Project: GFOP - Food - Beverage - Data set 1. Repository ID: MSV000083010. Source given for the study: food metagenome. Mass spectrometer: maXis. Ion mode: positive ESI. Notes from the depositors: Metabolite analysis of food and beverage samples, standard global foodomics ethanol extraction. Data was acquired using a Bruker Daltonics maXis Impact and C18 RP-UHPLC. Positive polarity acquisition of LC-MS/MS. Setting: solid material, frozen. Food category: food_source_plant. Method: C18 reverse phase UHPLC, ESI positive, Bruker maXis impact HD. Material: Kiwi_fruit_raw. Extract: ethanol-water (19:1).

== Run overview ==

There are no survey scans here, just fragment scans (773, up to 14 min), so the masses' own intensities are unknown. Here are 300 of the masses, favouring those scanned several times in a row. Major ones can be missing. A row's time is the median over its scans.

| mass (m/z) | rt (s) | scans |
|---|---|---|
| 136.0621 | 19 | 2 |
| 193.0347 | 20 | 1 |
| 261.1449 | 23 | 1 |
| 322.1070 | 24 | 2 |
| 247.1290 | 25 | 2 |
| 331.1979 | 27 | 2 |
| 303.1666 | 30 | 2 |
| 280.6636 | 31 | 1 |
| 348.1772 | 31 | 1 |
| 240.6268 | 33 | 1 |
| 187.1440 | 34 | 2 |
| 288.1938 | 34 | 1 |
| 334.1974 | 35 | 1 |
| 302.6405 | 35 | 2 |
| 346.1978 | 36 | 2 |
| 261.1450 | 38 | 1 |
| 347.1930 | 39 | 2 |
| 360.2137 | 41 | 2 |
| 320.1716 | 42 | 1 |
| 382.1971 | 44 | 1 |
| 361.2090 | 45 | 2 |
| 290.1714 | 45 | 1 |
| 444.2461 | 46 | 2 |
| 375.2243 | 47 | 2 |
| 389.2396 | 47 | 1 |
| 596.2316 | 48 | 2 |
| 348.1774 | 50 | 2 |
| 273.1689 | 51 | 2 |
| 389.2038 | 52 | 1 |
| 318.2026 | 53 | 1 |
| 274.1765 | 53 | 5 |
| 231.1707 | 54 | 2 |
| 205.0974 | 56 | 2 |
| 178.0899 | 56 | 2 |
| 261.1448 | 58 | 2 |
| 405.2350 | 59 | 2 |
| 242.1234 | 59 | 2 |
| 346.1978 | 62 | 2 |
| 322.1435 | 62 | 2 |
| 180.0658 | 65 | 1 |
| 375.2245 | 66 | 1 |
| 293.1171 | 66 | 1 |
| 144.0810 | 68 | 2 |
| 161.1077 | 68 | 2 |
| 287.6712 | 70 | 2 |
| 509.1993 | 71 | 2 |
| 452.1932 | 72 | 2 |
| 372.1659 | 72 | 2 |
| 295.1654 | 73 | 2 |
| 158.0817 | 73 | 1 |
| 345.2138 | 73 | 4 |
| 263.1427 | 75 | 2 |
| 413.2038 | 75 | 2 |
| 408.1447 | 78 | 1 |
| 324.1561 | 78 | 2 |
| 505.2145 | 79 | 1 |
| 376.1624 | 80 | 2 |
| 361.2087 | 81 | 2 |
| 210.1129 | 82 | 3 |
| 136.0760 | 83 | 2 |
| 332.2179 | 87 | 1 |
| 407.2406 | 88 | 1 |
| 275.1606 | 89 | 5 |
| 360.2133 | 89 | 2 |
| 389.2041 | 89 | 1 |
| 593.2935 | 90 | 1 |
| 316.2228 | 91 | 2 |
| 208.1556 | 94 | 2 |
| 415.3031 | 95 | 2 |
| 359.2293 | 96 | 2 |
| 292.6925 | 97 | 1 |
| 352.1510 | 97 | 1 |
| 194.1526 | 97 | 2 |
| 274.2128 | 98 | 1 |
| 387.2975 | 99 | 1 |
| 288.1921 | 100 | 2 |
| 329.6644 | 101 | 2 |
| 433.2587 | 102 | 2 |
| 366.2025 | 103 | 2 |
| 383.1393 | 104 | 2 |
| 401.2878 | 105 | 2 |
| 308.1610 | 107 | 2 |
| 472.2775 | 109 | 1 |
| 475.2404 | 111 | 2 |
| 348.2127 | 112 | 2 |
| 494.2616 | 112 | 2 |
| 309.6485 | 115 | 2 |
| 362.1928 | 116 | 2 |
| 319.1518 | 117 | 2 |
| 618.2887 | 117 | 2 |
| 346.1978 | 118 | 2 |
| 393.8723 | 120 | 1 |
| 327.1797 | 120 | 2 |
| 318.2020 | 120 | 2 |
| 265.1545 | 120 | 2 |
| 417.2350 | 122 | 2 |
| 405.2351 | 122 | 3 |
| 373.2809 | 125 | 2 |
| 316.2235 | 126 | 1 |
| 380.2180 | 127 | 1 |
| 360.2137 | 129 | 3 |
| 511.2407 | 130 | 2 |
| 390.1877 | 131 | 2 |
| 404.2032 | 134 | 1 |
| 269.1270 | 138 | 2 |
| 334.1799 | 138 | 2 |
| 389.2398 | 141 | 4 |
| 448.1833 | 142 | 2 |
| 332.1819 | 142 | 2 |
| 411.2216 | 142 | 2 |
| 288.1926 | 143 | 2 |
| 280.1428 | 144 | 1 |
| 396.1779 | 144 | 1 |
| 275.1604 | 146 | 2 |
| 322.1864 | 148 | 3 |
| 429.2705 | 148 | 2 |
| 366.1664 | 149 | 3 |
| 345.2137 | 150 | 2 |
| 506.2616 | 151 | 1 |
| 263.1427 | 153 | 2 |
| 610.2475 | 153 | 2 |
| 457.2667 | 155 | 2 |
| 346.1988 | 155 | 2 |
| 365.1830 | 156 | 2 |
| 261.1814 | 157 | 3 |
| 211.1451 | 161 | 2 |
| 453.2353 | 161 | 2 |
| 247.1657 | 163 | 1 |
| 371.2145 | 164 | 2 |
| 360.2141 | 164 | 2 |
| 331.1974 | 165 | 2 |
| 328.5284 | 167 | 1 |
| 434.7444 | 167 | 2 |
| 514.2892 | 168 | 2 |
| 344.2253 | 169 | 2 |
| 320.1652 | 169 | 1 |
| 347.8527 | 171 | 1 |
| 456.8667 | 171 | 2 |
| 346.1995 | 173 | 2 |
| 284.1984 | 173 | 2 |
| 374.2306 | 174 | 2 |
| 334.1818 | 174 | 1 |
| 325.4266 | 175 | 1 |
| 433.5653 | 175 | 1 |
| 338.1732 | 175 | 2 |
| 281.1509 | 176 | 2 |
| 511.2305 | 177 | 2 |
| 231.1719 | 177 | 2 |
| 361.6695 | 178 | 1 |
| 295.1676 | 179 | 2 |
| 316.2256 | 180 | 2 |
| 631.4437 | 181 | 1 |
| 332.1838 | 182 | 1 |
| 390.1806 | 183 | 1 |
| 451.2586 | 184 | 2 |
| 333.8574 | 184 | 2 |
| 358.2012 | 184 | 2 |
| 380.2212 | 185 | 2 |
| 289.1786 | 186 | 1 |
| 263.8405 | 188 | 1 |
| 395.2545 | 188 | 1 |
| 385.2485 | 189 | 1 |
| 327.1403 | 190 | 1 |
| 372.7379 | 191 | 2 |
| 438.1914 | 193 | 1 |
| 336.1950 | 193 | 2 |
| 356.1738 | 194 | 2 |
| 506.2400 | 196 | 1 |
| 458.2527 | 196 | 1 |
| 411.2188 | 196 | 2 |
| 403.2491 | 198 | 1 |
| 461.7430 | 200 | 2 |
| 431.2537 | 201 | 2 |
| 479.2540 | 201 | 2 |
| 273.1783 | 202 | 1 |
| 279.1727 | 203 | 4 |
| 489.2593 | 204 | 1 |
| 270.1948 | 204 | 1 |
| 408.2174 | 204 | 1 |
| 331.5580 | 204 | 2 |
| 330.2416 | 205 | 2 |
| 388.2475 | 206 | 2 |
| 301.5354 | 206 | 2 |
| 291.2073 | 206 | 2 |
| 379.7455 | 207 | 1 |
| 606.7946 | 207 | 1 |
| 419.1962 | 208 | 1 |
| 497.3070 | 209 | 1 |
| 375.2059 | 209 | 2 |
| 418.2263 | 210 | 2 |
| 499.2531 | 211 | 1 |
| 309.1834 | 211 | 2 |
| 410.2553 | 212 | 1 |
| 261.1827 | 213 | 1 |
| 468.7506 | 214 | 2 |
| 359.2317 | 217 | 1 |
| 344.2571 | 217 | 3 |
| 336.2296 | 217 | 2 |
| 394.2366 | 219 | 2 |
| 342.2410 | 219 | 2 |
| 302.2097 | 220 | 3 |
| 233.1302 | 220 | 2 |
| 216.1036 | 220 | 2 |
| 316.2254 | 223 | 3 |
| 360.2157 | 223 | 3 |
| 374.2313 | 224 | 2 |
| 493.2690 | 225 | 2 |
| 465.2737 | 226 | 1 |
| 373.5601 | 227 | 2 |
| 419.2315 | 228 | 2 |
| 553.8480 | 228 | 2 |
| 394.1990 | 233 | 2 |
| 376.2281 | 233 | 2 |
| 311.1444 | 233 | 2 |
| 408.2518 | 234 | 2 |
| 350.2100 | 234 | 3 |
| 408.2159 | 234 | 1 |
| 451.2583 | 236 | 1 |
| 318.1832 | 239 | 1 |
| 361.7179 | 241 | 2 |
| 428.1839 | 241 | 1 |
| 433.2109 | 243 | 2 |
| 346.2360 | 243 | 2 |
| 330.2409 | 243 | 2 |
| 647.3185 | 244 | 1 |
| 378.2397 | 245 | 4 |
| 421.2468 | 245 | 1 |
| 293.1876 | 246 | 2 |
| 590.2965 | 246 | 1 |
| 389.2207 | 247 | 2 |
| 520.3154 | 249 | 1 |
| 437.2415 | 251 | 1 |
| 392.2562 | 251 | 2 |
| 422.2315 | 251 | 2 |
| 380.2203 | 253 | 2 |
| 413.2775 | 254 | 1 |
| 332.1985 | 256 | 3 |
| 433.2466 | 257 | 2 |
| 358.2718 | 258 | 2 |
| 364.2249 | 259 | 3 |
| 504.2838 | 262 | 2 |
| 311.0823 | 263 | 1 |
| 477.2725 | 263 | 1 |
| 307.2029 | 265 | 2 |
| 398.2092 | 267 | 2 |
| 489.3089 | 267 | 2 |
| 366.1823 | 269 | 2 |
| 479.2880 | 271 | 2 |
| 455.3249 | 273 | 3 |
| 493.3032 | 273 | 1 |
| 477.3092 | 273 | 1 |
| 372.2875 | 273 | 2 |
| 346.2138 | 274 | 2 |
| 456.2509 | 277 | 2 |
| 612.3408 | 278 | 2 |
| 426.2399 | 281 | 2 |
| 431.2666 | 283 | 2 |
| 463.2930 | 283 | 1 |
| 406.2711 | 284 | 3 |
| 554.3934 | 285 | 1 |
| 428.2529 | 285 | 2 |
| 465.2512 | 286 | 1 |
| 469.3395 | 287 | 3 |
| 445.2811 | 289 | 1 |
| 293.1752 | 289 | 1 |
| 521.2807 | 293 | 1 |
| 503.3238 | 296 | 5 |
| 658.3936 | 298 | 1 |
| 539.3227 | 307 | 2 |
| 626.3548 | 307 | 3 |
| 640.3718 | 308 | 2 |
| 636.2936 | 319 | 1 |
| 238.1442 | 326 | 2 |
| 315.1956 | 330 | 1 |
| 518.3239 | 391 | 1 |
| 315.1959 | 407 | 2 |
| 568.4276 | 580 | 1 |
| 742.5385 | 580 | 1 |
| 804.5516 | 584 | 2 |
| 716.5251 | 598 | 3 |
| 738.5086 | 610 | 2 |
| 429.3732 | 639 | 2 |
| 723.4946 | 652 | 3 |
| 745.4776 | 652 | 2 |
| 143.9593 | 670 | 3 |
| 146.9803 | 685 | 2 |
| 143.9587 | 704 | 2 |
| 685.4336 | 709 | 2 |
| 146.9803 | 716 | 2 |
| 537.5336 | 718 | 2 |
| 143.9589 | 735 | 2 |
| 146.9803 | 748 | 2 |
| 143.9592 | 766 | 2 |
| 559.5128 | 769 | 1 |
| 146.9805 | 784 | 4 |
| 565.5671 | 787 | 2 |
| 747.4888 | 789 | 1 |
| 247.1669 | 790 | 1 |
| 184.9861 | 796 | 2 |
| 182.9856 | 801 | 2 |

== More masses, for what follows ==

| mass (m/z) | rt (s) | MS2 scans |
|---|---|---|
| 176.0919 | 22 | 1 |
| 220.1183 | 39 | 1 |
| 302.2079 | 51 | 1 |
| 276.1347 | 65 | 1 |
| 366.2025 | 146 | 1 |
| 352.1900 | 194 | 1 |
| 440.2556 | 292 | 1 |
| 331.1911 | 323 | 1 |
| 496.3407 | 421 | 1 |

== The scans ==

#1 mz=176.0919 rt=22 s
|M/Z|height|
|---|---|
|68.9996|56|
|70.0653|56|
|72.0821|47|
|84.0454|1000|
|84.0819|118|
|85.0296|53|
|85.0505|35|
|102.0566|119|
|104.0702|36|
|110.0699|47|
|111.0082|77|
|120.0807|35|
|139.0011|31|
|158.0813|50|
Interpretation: Tentatively Poly(gamma-ethyl L-glutamate), CCOC(=O)CCC(N)C(=O)O (C7H13NO4, [M+H]+). Estimated probability 0.65.
Structure candidates for C7H13NO4 [M+H]+, most likely first:
Poly(gamma-ethyl L-glutamate), CCOC(=O)CCC(N)C(=O)O: 0.65
4-amino-5-ethoxy-5-oxopentanoic acid, CCOC(=O)C(N)CCC(=O)O: 0.05
something else: 0.30

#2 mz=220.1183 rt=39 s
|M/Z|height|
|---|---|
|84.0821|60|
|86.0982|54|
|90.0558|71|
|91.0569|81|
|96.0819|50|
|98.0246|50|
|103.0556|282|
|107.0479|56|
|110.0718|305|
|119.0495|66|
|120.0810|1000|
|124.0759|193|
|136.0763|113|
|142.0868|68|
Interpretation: Peaks explained: 142.0868 C7H12NO2+, 124.0759 C7H10NO+, 103.0556 C8H7+, 90.0558 C3H8NO2+. [M+H]+ of C9H17NO5, probably pantothenic acid, CC(C)(CO)C(O)C(=O)NCCC(=O)O. Estimated probability 0.84.
Structure candidates for C9H17NO5 [M+H]+, most likely first:
pantothenic acid, CC(C)(CO)C(O)C(=O)NCCC(=O)O: 0.84
something else: 0.16

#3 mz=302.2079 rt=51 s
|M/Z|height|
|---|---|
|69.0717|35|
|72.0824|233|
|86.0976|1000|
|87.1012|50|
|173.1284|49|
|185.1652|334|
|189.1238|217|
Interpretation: Fragments: 185.1652 C10H21N2O+, 86.0976 C5H12N+. Tentatively Ile-Val-Ala, CCC(C)C(N)C(=O)NC(C(=O)NC(C)C(=O)O)C(C)C or a related isomer (C14H27N3O4, [M+H]+). Estimated probability 0.51.
Structure candidates for C14H27N3O4 [M+H]+, most likely first:
Ile-Val-Ala, CCC(C)C(N)C(=O)NC(C(=O)NC(C)C(=O)O)C(C)C: 0.12
Val-Ile-Ala, CCC(C)C(NC(=O)C(N)C(C)C)C(=O)NC(C)C(=O)O: 0.04
Leu-Val-Ala, CC(C)CC(N)C(=O)NC(C(=O)NC(C)C(=O)O)C(C)C: 0.03
something else: 0.81

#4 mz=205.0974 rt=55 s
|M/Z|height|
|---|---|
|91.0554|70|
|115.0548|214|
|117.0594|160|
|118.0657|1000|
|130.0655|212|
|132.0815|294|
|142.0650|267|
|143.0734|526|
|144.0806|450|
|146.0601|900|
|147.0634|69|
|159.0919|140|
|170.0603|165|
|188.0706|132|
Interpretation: Fragment formulas: 146.0601 C9H8NO+, 144.0806 C10H10N+, 132.0815 C9H10N+, 118.0657 C8H8N+. [M+H]+, C11H12N2O2, NC(Cc1c[nH]c2ccccc12)C(=O)O, Tryptophan [level 2]

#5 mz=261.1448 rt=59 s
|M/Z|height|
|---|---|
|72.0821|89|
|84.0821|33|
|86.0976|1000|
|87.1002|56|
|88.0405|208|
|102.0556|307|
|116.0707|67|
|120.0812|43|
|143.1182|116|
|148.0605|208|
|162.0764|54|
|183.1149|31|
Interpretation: Diagnostic: 86.0976 leucine/isoleucine immonium. Formula C11H20N2O5, ion [M+H]+. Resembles Leu-Glu (C(CC(=O)O)C(NC(=O)C(N)CC(C)C)C(=O)O) but not peak for peak; possibly an isomer.

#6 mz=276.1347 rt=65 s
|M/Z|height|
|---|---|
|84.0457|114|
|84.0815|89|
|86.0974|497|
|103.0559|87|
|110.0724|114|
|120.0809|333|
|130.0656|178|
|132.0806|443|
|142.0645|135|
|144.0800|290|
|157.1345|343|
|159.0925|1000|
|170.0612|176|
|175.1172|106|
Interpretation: Tentatively tryptophylalanine, CC(NC(=O)C(N)Cc1c[nH]c2ccccc12)C(=O)O or a related isomer (C14H17N3O3, [M+H]+). Estimated probability 0.61.

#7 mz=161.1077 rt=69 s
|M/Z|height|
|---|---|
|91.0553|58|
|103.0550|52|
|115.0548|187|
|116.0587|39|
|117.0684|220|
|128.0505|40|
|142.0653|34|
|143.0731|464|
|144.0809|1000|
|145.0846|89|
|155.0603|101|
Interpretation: [M+H]+ of C10H12N2, probably Tryptamine, NCCc1c[nH]c2ccccc12. Estimated probability 0.83. Likely class: Indoles and derivatives.
Structure candidates for C10H12N2 [M+H]+, most likely first:
Tryptamine, NCCc1c[nH]c2ccccc12: 0.83
something else: 0.17

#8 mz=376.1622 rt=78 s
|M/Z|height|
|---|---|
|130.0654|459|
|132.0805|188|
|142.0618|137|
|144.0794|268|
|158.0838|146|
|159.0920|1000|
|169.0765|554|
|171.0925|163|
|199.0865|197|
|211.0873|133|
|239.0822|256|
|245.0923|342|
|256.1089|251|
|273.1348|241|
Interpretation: Likely NC(=O)CC(N)C(=O)NC(Cc1c[nH]c2ccccc12)C(=O)NCC(=O)O or a close isomer (C17H21N5O5, [M+H]+). Estimated probability 0.73.

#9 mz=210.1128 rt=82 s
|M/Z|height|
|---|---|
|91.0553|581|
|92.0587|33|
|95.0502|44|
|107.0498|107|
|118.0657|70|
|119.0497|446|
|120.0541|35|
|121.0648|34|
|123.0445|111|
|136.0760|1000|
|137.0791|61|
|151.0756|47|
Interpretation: [M+H]+ of C11H15NO3: Tyrosine ethyl ester, CCOC(=O)C(N)Cc1ccc(O)cc1. Estimated probability 0.93.
Structure candidates for C11H15NO3 [M+H]+, most likely first:
Tyrosine ethyl ester, CCOC(=O)C(N)Cc1ccc(O)cc1: 0.93
something else: 0.07

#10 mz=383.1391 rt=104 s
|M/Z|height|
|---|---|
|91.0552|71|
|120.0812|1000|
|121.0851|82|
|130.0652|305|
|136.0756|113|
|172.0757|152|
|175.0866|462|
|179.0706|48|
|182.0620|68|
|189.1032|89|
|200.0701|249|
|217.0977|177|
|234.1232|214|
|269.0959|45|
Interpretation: Tentatively Asn-Phe-Cys, NC(=O)CC(N)C(=O)NC(Cc1ccccc1)C(=O)NC(CS)C(=O)O or a related isomer (C16H22N4O5S, [M+H]+). Estimated probability 0.60.

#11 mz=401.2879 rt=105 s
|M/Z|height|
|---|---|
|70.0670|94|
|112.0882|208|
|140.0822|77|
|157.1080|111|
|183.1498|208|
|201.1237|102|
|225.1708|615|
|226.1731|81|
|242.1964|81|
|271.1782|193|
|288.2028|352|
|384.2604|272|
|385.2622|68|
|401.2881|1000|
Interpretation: Tentatively Arg-Ile-Ile, CCC(C)C(NC(=O)C(NC(=O)C(N)CCCN=C(N)N)C(C)CC)C(=O)O or a related isomer (C18H36N6O4, [M+H]+). Estimated probability 0.52. Likely class: Polypeptides.
Structure candidates for C18H36N6O4 [M+H]+, most likely first:
Arg-Ile-Ile, CCC(C)C(NC(=O)C(NC(=O)C(N)CCCN=C(N)N)C(C)CC)C(=O)O: 0.11
something else: 0.89

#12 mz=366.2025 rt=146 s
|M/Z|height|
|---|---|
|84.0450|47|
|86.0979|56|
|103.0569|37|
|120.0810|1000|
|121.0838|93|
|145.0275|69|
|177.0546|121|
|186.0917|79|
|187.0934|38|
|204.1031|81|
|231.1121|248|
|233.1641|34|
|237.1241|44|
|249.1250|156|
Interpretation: Tentatively Phe-Val-Thr, CC(C)C(NC(=O)C(N)Cc1ccccc1)C(=O)NC(C(=O)O)C(C)O or a related isomer (C18H27N3O5, [M+H]+). Estimated probability 0.51.

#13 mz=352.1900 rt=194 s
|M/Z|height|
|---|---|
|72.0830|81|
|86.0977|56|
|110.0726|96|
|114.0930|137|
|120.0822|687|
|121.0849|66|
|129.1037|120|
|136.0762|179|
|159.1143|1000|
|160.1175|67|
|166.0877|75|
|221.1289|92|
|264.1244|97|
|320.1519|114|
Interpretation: Tentatively Ser-Val-Phe, CC(C)C(NC(=O)C(N)CO)C(=O)NC(Cc1ccccc1)C(=O)O or a related isomer (C17H25N3O5, [M+H]+). Estimated probability 0.52.

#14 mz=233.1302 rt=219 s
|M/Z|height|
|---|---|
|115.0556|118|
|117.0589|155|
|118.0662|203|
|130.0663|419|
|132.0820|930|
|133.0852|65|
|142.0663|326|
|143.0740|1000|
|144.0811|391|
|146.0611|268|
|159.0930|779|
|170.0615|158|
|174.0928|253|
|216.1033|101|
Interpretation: Putatively Tryptophan ethyl ester (C13H16N2O2, [M+H]+): CCOC(=O)C(N)Cc1c[nH]c2ccccc12

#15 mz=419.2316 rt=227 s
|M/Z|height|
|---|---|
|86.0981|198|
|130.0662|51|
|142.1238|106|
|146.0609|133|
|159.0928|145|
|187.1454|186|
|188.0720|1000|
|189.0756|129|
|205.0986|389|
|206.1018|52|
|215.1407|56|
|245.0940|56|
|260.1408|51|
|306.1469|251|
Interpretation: Peaks explained: 205.0986 C11H13N2O2+, 188.0720 C11H10NO2+. Tentatively CCC(C)C(N)C(=O)NC(C(=O)NC(Cc1c[nH]c2ccccc12)C(=O)O)C(C)O or a related isomer (C21H30N4O5, [M+H]+). Estimated probability 0.52.
Structure candidates for C21H30N4O5 [M+H]+, most likely first:
CCC(C)C(N)C(=O)NC(C(=O)NC(Cc1c[nH]c2ccccc12)C(=O)O)C(C)O: 0.33
CCC(C)C(NC(=O)C(N)C(C)O)C(=O)NC(Cc1c[nH]c2ccccc12)C(=O)O: 0.03
something else: 0.64

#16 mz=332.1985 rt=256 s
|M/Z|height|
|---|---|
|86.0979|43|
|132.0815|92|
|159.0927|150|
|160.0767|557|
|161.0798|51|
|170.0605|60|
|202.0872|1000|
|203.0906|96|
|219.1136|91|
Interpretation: Assigned product ions: 202.0872 C12H12NO2+, 160.0767 C10H10NO+. Tentatively COC(=O)C(Cc1c[nH]c2ccccc12)NC(=O)C(N)CC(C)C or a related isomer (C18H25N3O3, [M+H]+). Estimated probability 0.59.

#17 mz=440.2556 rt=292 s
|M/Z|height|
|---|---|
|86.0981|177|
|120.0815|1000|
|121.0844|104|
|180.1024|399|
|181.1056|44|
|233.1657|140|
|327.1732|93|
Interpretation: Tentatively COC(=O)C(Cc1ccccc1)NC(=O)C(CC(C)C)NC(=O)C(N)Cc1ccccc1 or a related isomer (C25H33N3O4, [M+H]+). Estimated probability 0.52.
Structure candidates for C25H33N3O4 [M+H]+, most likely first:
COC(=O)C(Cc1ccccc1)NC(=O)C(CC(C)C)NC(=O)C(N)Cc1ccccc1: 0.24
COC(=O)C(Cc1ccccc1)NC(=O)C(Cc1ccccc1)NC(=O)C(N)CC(C)C (in silico): 0.06
something else: 0.70

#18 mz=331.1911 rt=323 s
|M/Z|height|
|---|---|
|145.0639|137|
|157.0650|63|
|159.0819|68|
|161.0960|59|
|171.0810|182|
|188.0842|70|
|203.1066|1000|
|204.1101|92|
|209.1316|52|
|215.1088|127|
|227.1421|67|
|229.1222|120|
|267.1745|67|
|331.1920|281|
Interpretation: Tentatively 15-Hydroxy-7-oxodehydroabietic acid, CC(C)(O)c1ccc2c(c1)C(=O)CC1C(C)(C(=O)O)CCCC21C or a related isomer (C20H26O4, [M+H]+). Estimated probability 0.55.
Structure candidates for C20H26O4 [M+H]+, most likely first:
15-Hydroxy-7-oxodehydroabietic acid, CC(C)(O)c1ccc2c(c1)C(=O)CC1C(C)(C(=O)O)CCCC21C: 0.39
something else: 0.61

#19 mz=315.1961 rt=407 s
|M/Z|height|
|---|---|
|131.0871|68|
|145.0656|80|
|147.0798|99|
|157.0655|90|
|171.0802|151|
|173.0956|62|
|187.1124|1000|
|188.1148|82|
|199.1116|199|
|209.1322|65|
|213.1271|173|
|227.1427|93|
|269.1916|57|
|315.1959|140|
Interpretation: Fragments: 213.1271 C15H17O+, 199.1116 C14H15O+, 187.1124 C13H15O+. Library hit: 1,4a-dimethyl-9-oxo-7-propan-2-yl-3,4,10,10a-tetrahydro-2H-phenanthrene-1-carboxylic acid; C20H26O3; [M+H]+; CC(C)c1ccc2c(c1)C(=O)CC1C(C)(C(=O)O)CCCC21C.

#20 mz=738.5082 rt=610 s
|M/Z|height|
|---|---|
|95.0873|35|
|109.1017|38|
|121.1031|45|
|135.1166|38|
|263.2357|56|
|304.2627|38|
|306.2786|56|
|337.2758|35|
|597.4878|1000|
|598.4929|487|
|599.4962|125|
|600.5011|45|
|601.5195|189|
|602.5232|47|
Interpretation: Lipid: PE 36:5 (C41H72NO8P, [M+H]+). Sum composition; the individual chains are not resolved.

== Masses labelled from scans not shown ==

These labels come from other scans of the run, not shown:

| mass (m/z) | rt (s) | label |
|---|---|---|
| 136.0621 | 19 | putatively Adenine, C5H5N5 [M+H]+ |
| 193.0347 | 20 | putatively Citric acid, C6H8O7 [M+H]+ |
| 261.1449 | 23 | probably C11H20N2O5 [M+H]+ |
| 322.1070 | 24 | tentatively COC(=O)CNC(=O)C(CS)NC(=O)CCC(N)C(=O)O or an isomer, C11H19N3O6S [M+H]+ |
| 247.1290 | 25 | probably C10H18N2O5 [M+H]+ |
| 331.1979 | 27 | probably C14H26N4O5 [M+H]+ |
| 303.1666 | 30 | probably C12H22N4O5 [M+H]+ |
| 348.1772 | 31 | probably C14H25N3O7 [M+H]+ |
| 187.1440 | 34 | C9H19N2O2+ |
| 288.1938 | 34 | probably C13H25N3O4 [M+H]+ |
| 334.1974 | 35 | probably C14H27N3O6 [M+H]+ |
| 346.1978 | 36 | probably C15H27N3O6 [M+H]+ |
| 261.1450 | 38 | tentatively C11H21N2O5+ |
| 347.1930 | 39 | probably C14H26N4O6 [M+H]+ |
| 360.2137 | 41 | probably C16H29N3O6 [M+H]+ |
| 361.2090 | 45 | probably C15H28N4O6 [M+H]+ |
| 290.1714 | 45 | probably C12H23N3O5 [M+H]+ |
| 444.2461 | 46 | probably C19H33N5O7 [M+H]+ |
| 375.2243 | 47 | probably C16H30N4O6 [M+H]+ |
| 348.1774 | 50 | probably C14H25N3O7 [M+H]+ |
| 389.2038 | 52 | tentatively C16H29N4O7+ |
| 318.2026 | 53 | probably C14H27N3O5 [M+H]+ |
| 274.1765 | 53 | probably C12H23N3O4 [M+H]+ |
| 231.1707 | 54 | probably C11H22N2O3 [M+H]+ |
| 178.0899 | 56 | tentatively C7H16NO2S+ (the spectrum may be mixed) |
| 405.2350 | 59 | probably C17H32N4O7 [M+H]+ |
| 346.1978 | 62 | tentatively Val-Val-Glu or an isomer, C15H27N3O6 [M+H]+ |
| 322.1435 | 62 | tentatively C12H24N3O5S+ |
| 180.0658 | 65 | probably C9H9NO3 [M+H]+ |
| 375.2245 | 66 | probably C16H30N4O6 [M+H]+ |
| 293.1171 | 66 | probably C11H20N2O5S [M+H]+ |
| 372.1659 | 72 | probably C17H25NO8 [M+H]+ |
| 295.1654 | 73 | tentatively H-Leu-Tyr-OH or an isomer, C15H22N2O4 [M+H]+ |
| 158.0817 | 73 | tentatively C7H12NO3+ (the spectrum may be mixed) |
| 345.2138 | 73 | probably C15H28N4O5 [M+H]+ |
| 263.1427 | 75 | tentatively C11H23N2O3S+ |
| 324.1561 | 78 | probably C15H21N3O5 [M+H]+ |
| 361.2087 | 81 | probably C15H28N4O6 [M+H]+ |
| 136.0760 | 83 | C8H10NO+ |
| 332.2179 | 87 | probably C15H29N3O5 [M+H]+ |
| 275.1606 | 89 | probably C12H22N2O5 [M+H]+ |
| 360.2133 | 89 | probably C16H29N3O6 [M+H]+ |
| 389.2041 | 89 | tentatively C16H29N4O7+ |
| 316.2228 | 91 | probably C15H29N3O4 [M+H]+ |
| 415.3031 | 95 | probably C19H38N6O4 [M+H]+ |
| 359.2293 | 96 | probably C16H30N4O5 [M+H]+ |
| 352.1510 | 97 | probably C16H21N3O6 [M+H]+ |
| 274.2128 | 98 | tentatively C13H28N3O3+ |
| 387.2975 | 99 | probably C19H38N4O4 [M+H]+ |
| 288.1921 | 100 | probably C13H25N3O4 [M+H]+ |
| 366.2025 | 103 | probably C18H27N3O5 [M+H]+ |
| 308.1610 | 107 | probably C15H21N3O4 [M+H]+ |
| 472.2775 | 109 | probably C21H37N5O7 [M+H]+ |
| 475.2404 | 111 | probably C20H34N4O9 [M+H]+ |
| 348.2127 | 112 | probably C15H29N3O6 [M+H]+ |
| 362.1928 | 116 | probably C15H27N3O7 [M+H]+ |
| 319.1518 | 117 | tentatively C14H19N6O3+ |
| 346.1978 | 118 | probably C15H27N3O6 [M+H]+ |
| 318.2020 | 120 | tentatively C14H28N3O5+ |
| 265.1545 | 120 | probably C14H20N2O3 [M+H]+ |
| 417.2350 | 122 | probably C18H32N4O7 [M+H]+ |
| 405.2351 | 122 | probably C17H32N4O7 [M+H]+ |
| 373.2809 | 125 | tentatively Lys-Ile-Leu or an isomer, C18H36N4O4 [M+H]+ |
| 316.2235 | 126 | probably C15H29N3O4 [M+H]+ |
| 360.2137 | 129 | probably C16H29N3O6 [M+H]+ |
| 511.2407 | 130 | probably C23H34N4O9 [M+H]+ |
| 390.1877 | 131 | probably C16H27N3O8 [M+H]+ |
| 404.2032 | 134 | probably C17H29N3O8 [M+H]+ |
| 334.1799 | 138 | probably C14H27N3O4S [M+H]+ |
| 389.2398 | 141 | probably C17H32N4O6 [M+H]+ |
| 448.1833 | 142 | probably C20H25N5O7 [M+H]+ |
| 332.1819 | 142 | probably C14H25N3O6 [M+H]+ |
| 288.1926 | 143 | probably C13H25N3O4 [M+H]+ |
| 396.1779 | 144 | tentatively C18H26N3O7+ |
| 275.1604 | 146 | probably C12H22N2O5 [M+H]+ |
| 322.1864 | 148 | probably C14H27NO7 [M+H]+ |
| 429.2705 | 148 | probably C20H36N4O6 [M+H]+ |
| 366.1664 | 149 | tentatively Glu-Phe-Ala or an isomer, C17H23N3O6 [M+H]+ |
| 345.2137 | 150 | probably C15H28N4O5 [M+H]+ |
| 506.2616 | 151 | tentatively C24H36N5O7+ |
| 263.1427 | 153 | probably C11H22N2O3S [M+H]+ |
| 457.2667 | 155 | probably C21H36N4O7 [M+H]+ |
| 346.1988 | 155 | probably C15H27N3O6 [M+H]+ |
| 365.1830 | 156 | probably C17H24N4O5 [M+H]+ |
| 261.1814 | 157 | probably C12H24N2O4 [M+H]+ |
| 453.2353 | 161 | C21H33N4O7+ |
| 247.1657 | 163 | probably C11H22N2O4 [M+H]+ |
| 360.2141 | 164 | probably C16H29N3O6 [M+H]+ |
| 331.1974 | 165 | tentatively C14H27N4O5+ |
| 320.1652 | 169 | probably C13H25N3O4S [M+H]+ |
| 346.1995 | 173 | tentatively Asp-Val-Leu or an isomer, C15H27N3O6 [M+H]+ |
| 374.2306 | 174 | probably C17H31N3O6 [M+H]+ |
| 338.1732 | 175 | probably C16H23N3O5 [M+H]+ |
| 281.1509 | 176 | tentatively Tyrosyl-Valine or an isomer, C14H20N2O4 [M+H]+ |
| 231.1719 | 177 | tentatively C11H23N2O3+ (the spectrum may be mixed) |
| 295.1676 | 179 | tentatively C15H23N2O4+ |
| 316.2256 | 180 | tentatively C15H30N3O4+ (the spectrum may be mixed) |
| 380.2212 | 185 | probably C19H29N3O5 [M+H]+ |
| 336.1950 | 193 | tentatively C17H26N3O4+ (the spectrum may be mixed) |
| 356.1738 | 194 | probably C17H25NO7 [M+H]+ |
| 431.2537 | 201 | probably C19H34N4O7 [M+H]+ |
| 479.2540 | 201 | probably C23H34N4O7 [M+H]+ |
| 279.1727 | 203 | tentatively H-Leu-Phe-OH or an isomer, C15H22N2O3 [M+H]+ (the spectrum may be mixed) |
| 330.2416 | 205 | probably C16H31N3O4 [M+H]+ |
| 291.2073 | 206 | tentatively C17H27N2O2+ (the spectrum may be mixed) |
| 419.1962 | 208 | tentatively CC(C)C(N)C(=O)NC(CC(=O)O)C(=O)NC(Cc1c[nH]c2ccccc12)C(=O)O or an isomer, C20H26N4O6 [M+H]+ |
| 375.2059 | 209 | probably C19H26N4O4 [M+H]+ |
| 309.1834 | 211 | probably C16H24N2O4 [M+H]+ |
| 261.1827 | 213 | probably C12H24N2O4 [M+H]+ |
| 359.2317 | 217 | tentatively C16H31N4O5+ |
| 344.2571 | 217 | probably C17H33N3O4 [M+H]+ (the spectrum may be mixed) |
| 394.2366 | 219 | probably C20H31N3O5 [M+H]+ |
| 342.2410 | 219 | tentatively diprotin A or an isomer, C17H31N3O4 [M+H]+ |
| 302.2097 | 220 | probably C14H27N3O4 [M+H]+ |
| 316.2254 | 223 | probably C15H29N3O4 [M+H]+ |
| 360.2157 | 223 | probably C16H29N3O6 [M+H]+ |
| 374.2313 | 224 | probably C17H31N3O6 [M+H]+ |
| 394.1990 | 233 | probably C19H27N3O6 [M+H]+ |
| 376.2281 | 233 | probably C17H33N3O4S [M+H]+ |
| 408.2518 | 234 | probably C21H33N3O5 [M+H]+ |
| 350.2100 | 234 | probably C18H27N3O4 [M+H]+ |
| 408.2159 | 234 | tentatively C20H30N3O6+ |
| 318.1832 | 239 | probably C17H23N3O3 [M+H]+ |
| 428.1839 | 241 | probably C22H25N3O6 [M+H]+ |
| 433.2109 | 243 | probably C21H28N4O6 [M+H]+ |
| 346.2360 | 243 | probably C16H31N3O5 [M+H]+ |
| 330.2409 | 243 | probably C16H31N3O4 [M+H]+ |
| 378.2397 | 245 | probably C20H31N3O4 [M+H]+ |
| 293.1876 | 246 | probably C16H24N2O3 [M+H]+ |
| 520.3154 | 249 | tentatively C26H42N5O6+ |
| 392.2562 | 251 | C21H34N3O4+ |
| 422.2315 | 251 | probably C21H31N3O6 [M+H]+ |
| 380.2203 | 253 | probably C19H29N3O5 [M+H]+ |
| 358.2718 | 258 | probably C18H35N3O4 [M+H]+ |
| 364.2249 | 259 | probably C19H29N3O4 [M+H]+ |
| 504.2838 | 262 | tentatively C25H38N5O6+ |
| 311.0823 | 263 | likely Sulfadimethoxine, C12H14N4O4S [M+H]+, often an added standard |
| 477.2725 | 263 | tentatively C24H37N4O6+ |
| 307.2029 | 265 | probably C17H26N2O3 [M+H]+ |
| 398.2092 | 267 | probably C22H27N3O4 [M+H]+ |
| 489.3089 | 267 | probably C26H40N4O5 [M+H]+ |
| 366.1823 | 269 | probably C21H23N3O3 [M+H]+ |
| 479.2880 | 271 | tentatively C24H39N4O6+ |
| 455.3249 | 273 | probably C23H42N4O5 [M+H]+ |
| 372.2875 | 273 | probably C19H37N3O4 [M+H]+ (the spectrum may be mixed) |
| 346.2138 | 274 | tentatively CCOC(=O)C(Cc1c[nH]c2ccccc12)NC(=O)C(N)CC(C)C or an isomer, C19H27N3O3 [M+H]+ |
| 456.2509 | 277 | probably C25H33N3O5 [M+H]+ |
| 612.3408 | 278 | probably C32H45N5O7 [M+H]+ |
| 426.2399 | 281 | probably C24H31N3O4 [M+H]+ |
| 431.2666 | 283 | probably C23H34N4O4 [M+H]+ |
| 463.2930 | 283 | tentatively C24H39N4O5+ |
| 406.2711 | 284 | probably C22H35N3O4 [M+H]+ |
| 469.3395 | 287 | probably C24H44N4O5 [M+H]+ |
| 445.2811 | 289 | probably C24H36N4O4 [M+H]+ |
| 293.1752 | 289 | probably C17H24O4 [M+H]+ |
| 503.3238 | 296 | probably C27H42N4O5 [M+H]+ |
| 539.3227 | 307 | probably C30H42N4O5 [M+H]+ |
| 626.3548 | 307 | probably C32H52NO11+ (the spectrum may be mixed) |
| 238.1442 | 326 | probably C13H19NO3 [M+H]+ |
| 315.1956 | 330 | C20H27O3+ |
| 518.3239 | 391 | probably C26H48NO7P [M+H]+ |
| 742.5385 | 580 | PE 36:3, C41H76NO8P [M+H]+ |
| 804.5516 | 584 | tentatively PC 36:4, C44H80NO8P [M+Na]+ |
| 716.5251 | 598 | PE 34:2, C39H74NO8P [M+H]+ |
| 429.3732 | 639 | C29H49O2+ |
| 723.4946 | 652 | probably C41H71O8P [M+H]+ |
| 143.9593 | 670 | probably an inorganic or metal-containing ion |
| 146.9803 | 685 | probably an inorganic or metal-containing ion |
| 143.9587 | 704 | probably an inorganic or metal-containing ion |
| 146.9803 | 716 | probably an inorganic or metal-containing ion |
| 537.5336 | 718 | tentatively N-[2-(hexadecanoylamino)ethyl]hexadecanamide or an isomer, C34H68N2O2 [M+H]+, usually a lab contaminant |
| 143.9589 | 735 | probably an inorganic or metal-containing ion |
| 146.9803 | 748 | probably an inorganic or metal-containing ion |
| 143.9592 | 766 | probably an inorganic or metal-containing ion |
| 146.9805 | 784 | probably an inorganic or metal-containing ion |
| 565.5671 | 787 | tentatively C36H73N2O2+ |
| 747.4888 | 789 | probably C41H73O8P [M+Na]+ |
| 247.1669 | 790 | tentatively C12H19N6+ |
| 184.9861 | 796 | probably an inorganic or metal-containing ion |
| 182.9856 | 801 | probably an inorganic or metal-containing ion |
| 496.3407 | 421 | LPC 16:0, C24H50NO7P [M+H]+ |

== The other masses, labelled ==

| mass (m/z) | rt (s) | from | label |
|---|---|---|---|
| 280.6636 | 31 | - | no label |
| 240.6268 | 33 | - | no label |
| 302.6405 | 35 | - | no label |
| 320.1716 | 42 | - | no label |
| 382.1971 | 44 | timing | probably [M+Na]+ of the molecule that gives 360.2137 (C16H29N3O6) |
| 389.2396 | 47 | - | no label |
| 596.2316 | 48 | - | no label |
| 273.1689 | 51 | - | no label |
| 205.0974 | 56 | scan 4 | putatively Tryptophan, C11H12N2O2 [M+H]+ |
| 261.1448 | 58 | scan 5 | tentatively Leu-Glu or an isomer, C11H20N2O5 [M+H]+ |
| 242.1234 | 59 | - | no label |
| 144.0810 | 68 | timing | probably [M+H-NH3]+ of the molecule that gives 161.1077 (likely Tryptamine) |
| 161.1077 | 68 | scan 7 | likely Tryptamine, C10H12N2 [M+H]+ |
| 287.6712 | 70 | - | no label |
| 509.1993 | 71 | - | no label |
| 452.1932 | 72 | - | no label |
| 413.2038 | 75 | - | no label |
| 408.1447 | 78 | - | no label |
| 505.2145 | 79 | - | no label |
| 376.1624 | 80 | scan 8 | likely NC(=O)CC(N)C(=O)NC(Cc1c[nH]c2ccccc12)C(=O)NCC(=O)O or an isomer, C17H21N5O5 [M+H]+ |
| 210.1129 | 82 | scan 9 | Tyrosine ethyl ester, C11H15NO3 [M+H]+ |
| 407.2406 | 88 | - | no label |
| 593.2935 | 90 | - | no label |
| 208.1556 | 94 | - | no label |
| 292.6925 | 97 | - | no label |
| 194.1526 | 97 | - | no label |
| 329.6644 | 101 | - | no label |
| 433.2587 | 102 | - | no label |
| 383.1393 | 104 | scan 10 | tentatively Asn-Phe-Cys or an isomer, C16H22N4O5S [M+H]+ |
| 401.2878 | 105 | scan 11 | tentatively Arg-Ile-Ile or an isomer, C18H36N6O4 [M+H]+ |
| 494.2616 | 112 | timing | probably [M+Na]+ of the molecule that gives 472.2775 (C21H37N5O7) |
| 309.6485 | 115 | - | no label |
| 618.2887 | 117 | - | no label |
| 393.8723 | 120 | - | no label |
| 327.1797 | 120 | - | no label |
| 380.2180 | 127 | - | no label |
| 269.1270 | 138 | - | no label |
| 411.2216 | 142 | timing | probably [M+Na]+ of the molecule that gives 389.2398 (C17H32N4O6) |
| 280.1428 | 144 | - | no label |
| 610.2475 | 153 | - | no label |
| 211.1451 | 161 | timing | probably [M+H-2H2O]+ of the molecule that gives 247.1657 (C11H22N2O4) |
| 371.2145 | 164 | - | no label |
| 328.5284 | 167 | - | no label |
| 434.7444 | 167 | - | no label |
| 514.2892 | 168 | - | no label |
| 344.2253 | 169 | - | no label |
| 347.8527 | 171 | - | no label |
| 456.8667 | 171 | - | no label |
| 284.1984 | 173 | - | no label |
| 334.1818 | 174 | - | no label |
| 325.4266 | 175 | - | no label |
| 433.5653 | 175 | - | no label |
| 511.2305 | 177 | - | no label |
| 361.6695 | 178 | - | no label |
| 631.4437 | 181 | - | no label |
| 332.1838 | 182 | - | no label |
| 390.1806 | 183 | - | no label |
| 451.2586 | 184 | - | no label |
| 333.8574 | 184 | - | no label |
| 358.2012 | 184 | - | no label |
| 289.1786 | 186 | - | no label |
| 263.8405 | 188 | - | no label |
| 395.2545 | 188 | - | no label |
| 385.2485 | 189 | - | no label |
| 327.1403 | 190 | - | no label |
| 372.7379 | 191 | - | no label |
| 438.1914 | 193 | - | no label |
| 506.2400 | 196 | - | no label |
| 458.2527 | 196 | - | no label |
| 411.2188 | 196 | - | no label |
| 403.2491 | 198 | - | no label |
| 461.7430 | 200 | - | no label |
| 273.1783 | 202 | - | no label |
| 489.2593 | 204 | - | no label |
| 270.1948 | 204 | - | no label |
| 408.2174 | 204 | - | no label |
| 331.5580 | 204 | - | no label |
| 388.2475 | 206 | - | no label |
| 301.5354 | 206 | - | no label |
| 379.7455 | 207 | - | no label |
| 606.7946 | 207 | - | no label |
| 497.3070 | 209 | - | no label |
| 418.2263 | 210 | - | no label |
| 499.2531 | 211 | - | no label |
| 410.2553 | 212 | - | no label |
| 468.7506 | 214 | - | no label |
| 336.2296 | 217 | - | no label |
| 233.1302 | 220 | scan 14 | putatively Tryptophan ethyl ester, C13H16N2O2 [M+H]+ |
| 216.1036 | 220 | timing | probably [M+H-NH3]+ of the molecule that gives 233.1302 (putatively Tryptophan ethyl ester) |
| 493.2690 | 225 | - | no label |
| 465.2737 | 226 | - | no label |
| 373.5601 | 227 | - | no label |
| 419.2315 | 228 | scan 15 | tentatively CCC(C)C(N)C(=O)NC(C(=O)NC(Cc1c[nH]c2ccccc12)C(=O)O)C(C)O or an isomer, C21H30N4O5 [M+H]+ |
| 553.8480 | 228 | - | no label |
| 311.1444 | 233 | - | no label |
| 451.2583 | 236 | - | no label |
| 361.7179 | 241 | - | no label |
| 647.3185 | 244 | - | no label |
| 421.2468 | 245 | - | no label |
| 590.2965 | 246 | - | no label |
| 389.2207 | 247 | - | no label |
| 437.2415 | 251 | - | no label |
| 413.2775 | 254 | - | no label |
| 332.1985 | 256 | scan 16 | tentatively COC(=O)C(Cc1c[nH]c2ccccc12)NC(=O)C(N)CC(C)C or an isomer, C18H25N3O3 [M+H]+ |
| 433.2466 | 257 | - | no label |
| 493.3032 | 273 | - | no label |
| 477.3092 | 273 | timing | probably [M+Na]+ of the molecule that gives 455.3249 (C23H42N4O5) |
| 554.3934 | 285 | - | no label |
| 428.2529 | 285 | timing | probably [M+Na]+ of the molecule that gives 406.2711 (C22H35N3O4) |
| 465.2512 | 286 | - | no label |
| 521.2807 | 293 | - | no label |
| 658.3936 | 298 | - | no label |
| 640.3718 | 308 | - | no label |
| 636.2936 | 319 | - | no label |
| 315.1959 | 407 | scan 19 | putatively 1,4a-dimethyl-9-oxo-7-propan-2-yl-3,4,10,10a-tetrahydro-2H-phenanthrene-1-carboxylic acid, C20H26O3 [M+H]+ |
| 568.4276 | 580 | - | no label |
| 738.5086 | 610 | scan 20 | PE 36:5, C41H72NO8P [M+H]+ |
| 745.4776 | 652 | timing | probably [M+Na]+ of the molecule that gives 723.4946 (C41H71O8P) |
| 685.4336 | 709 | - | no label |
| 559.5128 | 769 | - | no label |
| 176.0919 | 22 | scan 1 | tentatively Poly(gamma-ethyl L-glutamate), C7H13NO4 [M+H]+ |
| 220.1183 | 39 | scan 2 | likely pantothenic acid, C9H17NO5 [M+H]+ |
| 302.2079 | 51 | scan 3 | tentatively Ile-Val-Ala or an isomer, C14H27N3O4 [M+H]+ |
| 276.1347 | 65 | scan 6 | tentatively tryptophylalanine or an isomer, C14H17N3O3 [M+H]+ |
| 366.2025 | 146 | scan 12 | tentatively Phe-Val-Thr or an isomer, C18H27N3O5 [M+H]+ |
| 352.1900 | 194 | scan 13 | tentatively Ser-Val-Phe or an isomer, C17H25N3O5 [M+H]+ |
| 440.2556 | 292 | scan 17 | tentatively COC(=O)C(Cc1ccccc1)NC(=O)C(CC(C)C)NC(=O)C(N)Cc1ccccc1 or an isomer, C25H33N3O4 [M+H]+ |
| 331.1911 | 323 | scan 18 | tentatively 15-Hydroxy-7-oxodehydroabietic acid or an isomer, C20H26O4 [M+H]+ |

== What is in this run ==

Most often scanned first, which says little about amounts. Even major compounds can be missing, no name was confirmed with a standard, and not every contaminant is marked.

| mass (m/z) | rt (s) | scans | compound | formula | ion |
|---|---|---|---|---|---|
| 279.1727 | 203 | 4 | tentatively H-Leu-Phe-OH or an isomer (the spectrum may be mixed) | C15H22N2O3 | [M+H]+ |
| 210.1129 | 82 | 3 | Tyrosine ethyl ester | C11H15NO3 | [M+H]+ |
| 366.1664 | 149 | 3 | tentatively Glu-Phe-Ala or an isomer | C17H23N3O6 | [M+H]+ |
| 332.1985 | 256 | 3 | tentatively COC(=O)C(Cc1c[nH]c2ccccc12)NC(=O)C(N)CC(C)C or an isomer | C18H25N3O3 | [M+H]+ |
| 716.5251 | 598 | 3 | PE 34:2 | C39H74NO8P | [M+H]+ |
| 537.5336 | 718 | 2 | tentatively N-[2-(hexadecanoylamino)ethyl]hexadecanamide or an isomer, usually a lab contaminant | C34H68N2O2 | [M+H]+ |
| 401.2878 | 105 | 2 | tentatively Arg-Ile-Ile or an isomer | C18H36N6O4 | [M+H]+ |
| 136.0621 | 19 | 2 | putatively Adenine | C5H5N5 | [M+H]+ |
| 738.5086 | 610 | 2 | PE 36:5 | C41H72NO8P | [M+H]+ |
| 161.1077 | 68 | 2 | likely Tryptamine | C10H12N2 | [M+H]+ |
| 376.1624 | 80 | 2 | likely NC(=O)CC(N)C(=O)NC(Cc1c[nH]c2ccccc12)C(=O)NCC(=O)O or an isomer | C17H21N5O5 | [M+H]+ |
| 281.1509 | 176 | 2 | tentatively Tyrosyl-Valine or an isomer | C14H20N2O4 | [M+H]+ |
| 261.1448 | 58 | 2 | tentatively Leu-Glu or an isomer | C11H20N2O5 | [M+H]+ |
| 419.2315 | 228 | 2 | tentatively CCC(C)C(N)C(=O)NC(C(=O)NC(Cc1c[nH]c2ccccc12)C(=O)O)C(C)O or an isomer | C21H30N4O5 | [M+H]+ |
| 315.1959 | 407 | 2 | putatively 1,4a-dimethyl-9-oxo-7-propan-2-yl-3,4,10,10a-tetrahydro-2H-phenanthrene-1-carboxylic acid | C20H26O3 | [M+H]+ |
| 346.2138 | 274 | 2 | tentatively CCOC(=O)C(Cc1c[nH]c2ccccc12)NC(=O)C(N)CC(C)C or an isomer | C19H27N3O3 | [M+H]+ |
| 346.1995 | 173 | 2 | tentatively Asp-Val-Leu or an isomer | C15H27N3O6 | [M+H]+ |
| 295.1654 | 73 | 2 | tentatively H-Leu-Tyr-OH or an isomer | C15H22N2O4 | [M+H]+ |
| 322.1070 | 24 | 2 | tentatively COC(=O)CNC(=O)C(CS)NC(=O)CCC(N)C(=O)O or an isomer | C11H19N3O6S | [M+H]+ |
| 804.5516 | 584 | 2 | tentatively PC 36:4 | C44H80NO8P | [M+Na]+ |
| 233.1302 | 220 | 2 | putatively Tryptophan ethyl ester | C13H16N2O2 | [M+H]+ |
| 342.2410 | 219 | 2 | tentatively diprotin A or an isomer | C17H31N3O4 | [M+H]+ |
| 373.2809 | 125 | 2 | tentatively Lys-Ile-Leu or an isomer | C18H36N4O4 | [M+H]+ |
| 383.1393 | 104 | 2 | tentatively Asn-Phe-Cys or an isomer | C16H22N4O5S | [M+H]+ |
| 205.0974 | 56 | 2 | putatively Tryptophan | C11H12N2O2 | [M+H]+ |
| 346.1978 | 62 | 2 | tentatively Val-Val-Glu or an isomer | C15H27N3O6 | [M+H]+ |
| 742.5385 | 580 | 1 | PE 36:3 | C41H76NO8P | [M+H]+ |
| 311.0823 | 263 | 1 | likely Sulfadimethoxine, often an added standard | C12H14N4O4S | [M+H]+ |
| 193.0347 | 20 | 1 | putatively Citric acid | C6H8O7 | [M+H]+ |
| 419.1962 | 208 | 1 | tentatively CC(C)C(N)C(=O)NC(CC(=O)O)C(=O)NC(Cc1c[nH]c2ccccc12)C(=O)O or an isomer | C20H26N4O6 | [M+H]+ |
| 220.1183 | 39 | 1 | likely pantothenic acid | C9H17NO5 | [M+H]+ |
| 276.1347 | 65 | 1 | tentatively tryptophylalanine or an isomer | C14H17N3O3 | [M+H]+ |
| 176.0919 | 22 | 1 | tentatively Poly(gamma-ethyl L-glutamate) | C7H13NO4 | [M+H]+ |
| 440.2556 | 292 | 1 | tentatively COC(=O)C(Cc1ccccc1)NC(=O)C(CC(C)C)NC(=O)C(N)Cc1ccccc1 or an isomer | C25H33N3O4 | [M+H]+ |
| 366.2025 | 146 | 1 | tentatively Phe-Val-Thr or an isomer | C18H27N3O5 | [M+H]+ |
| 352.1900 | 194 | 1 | tentatively Ser-Val-Phe or an isomer | C17H25N3O5 | [M+H]+ |
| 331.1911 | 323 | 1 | tentatively 15-Hydroxy-7-oxodehydroabietic acid or an isomer | C20H26O4 | [M+H]+ |
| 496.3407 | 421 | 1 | LPC 16:0 | C24H50NO7P | [M+H]+ |
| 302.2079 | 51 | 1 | tentatively Ile-Val-Ala or an isomer | C14H27N3O4 | [M+H]+ |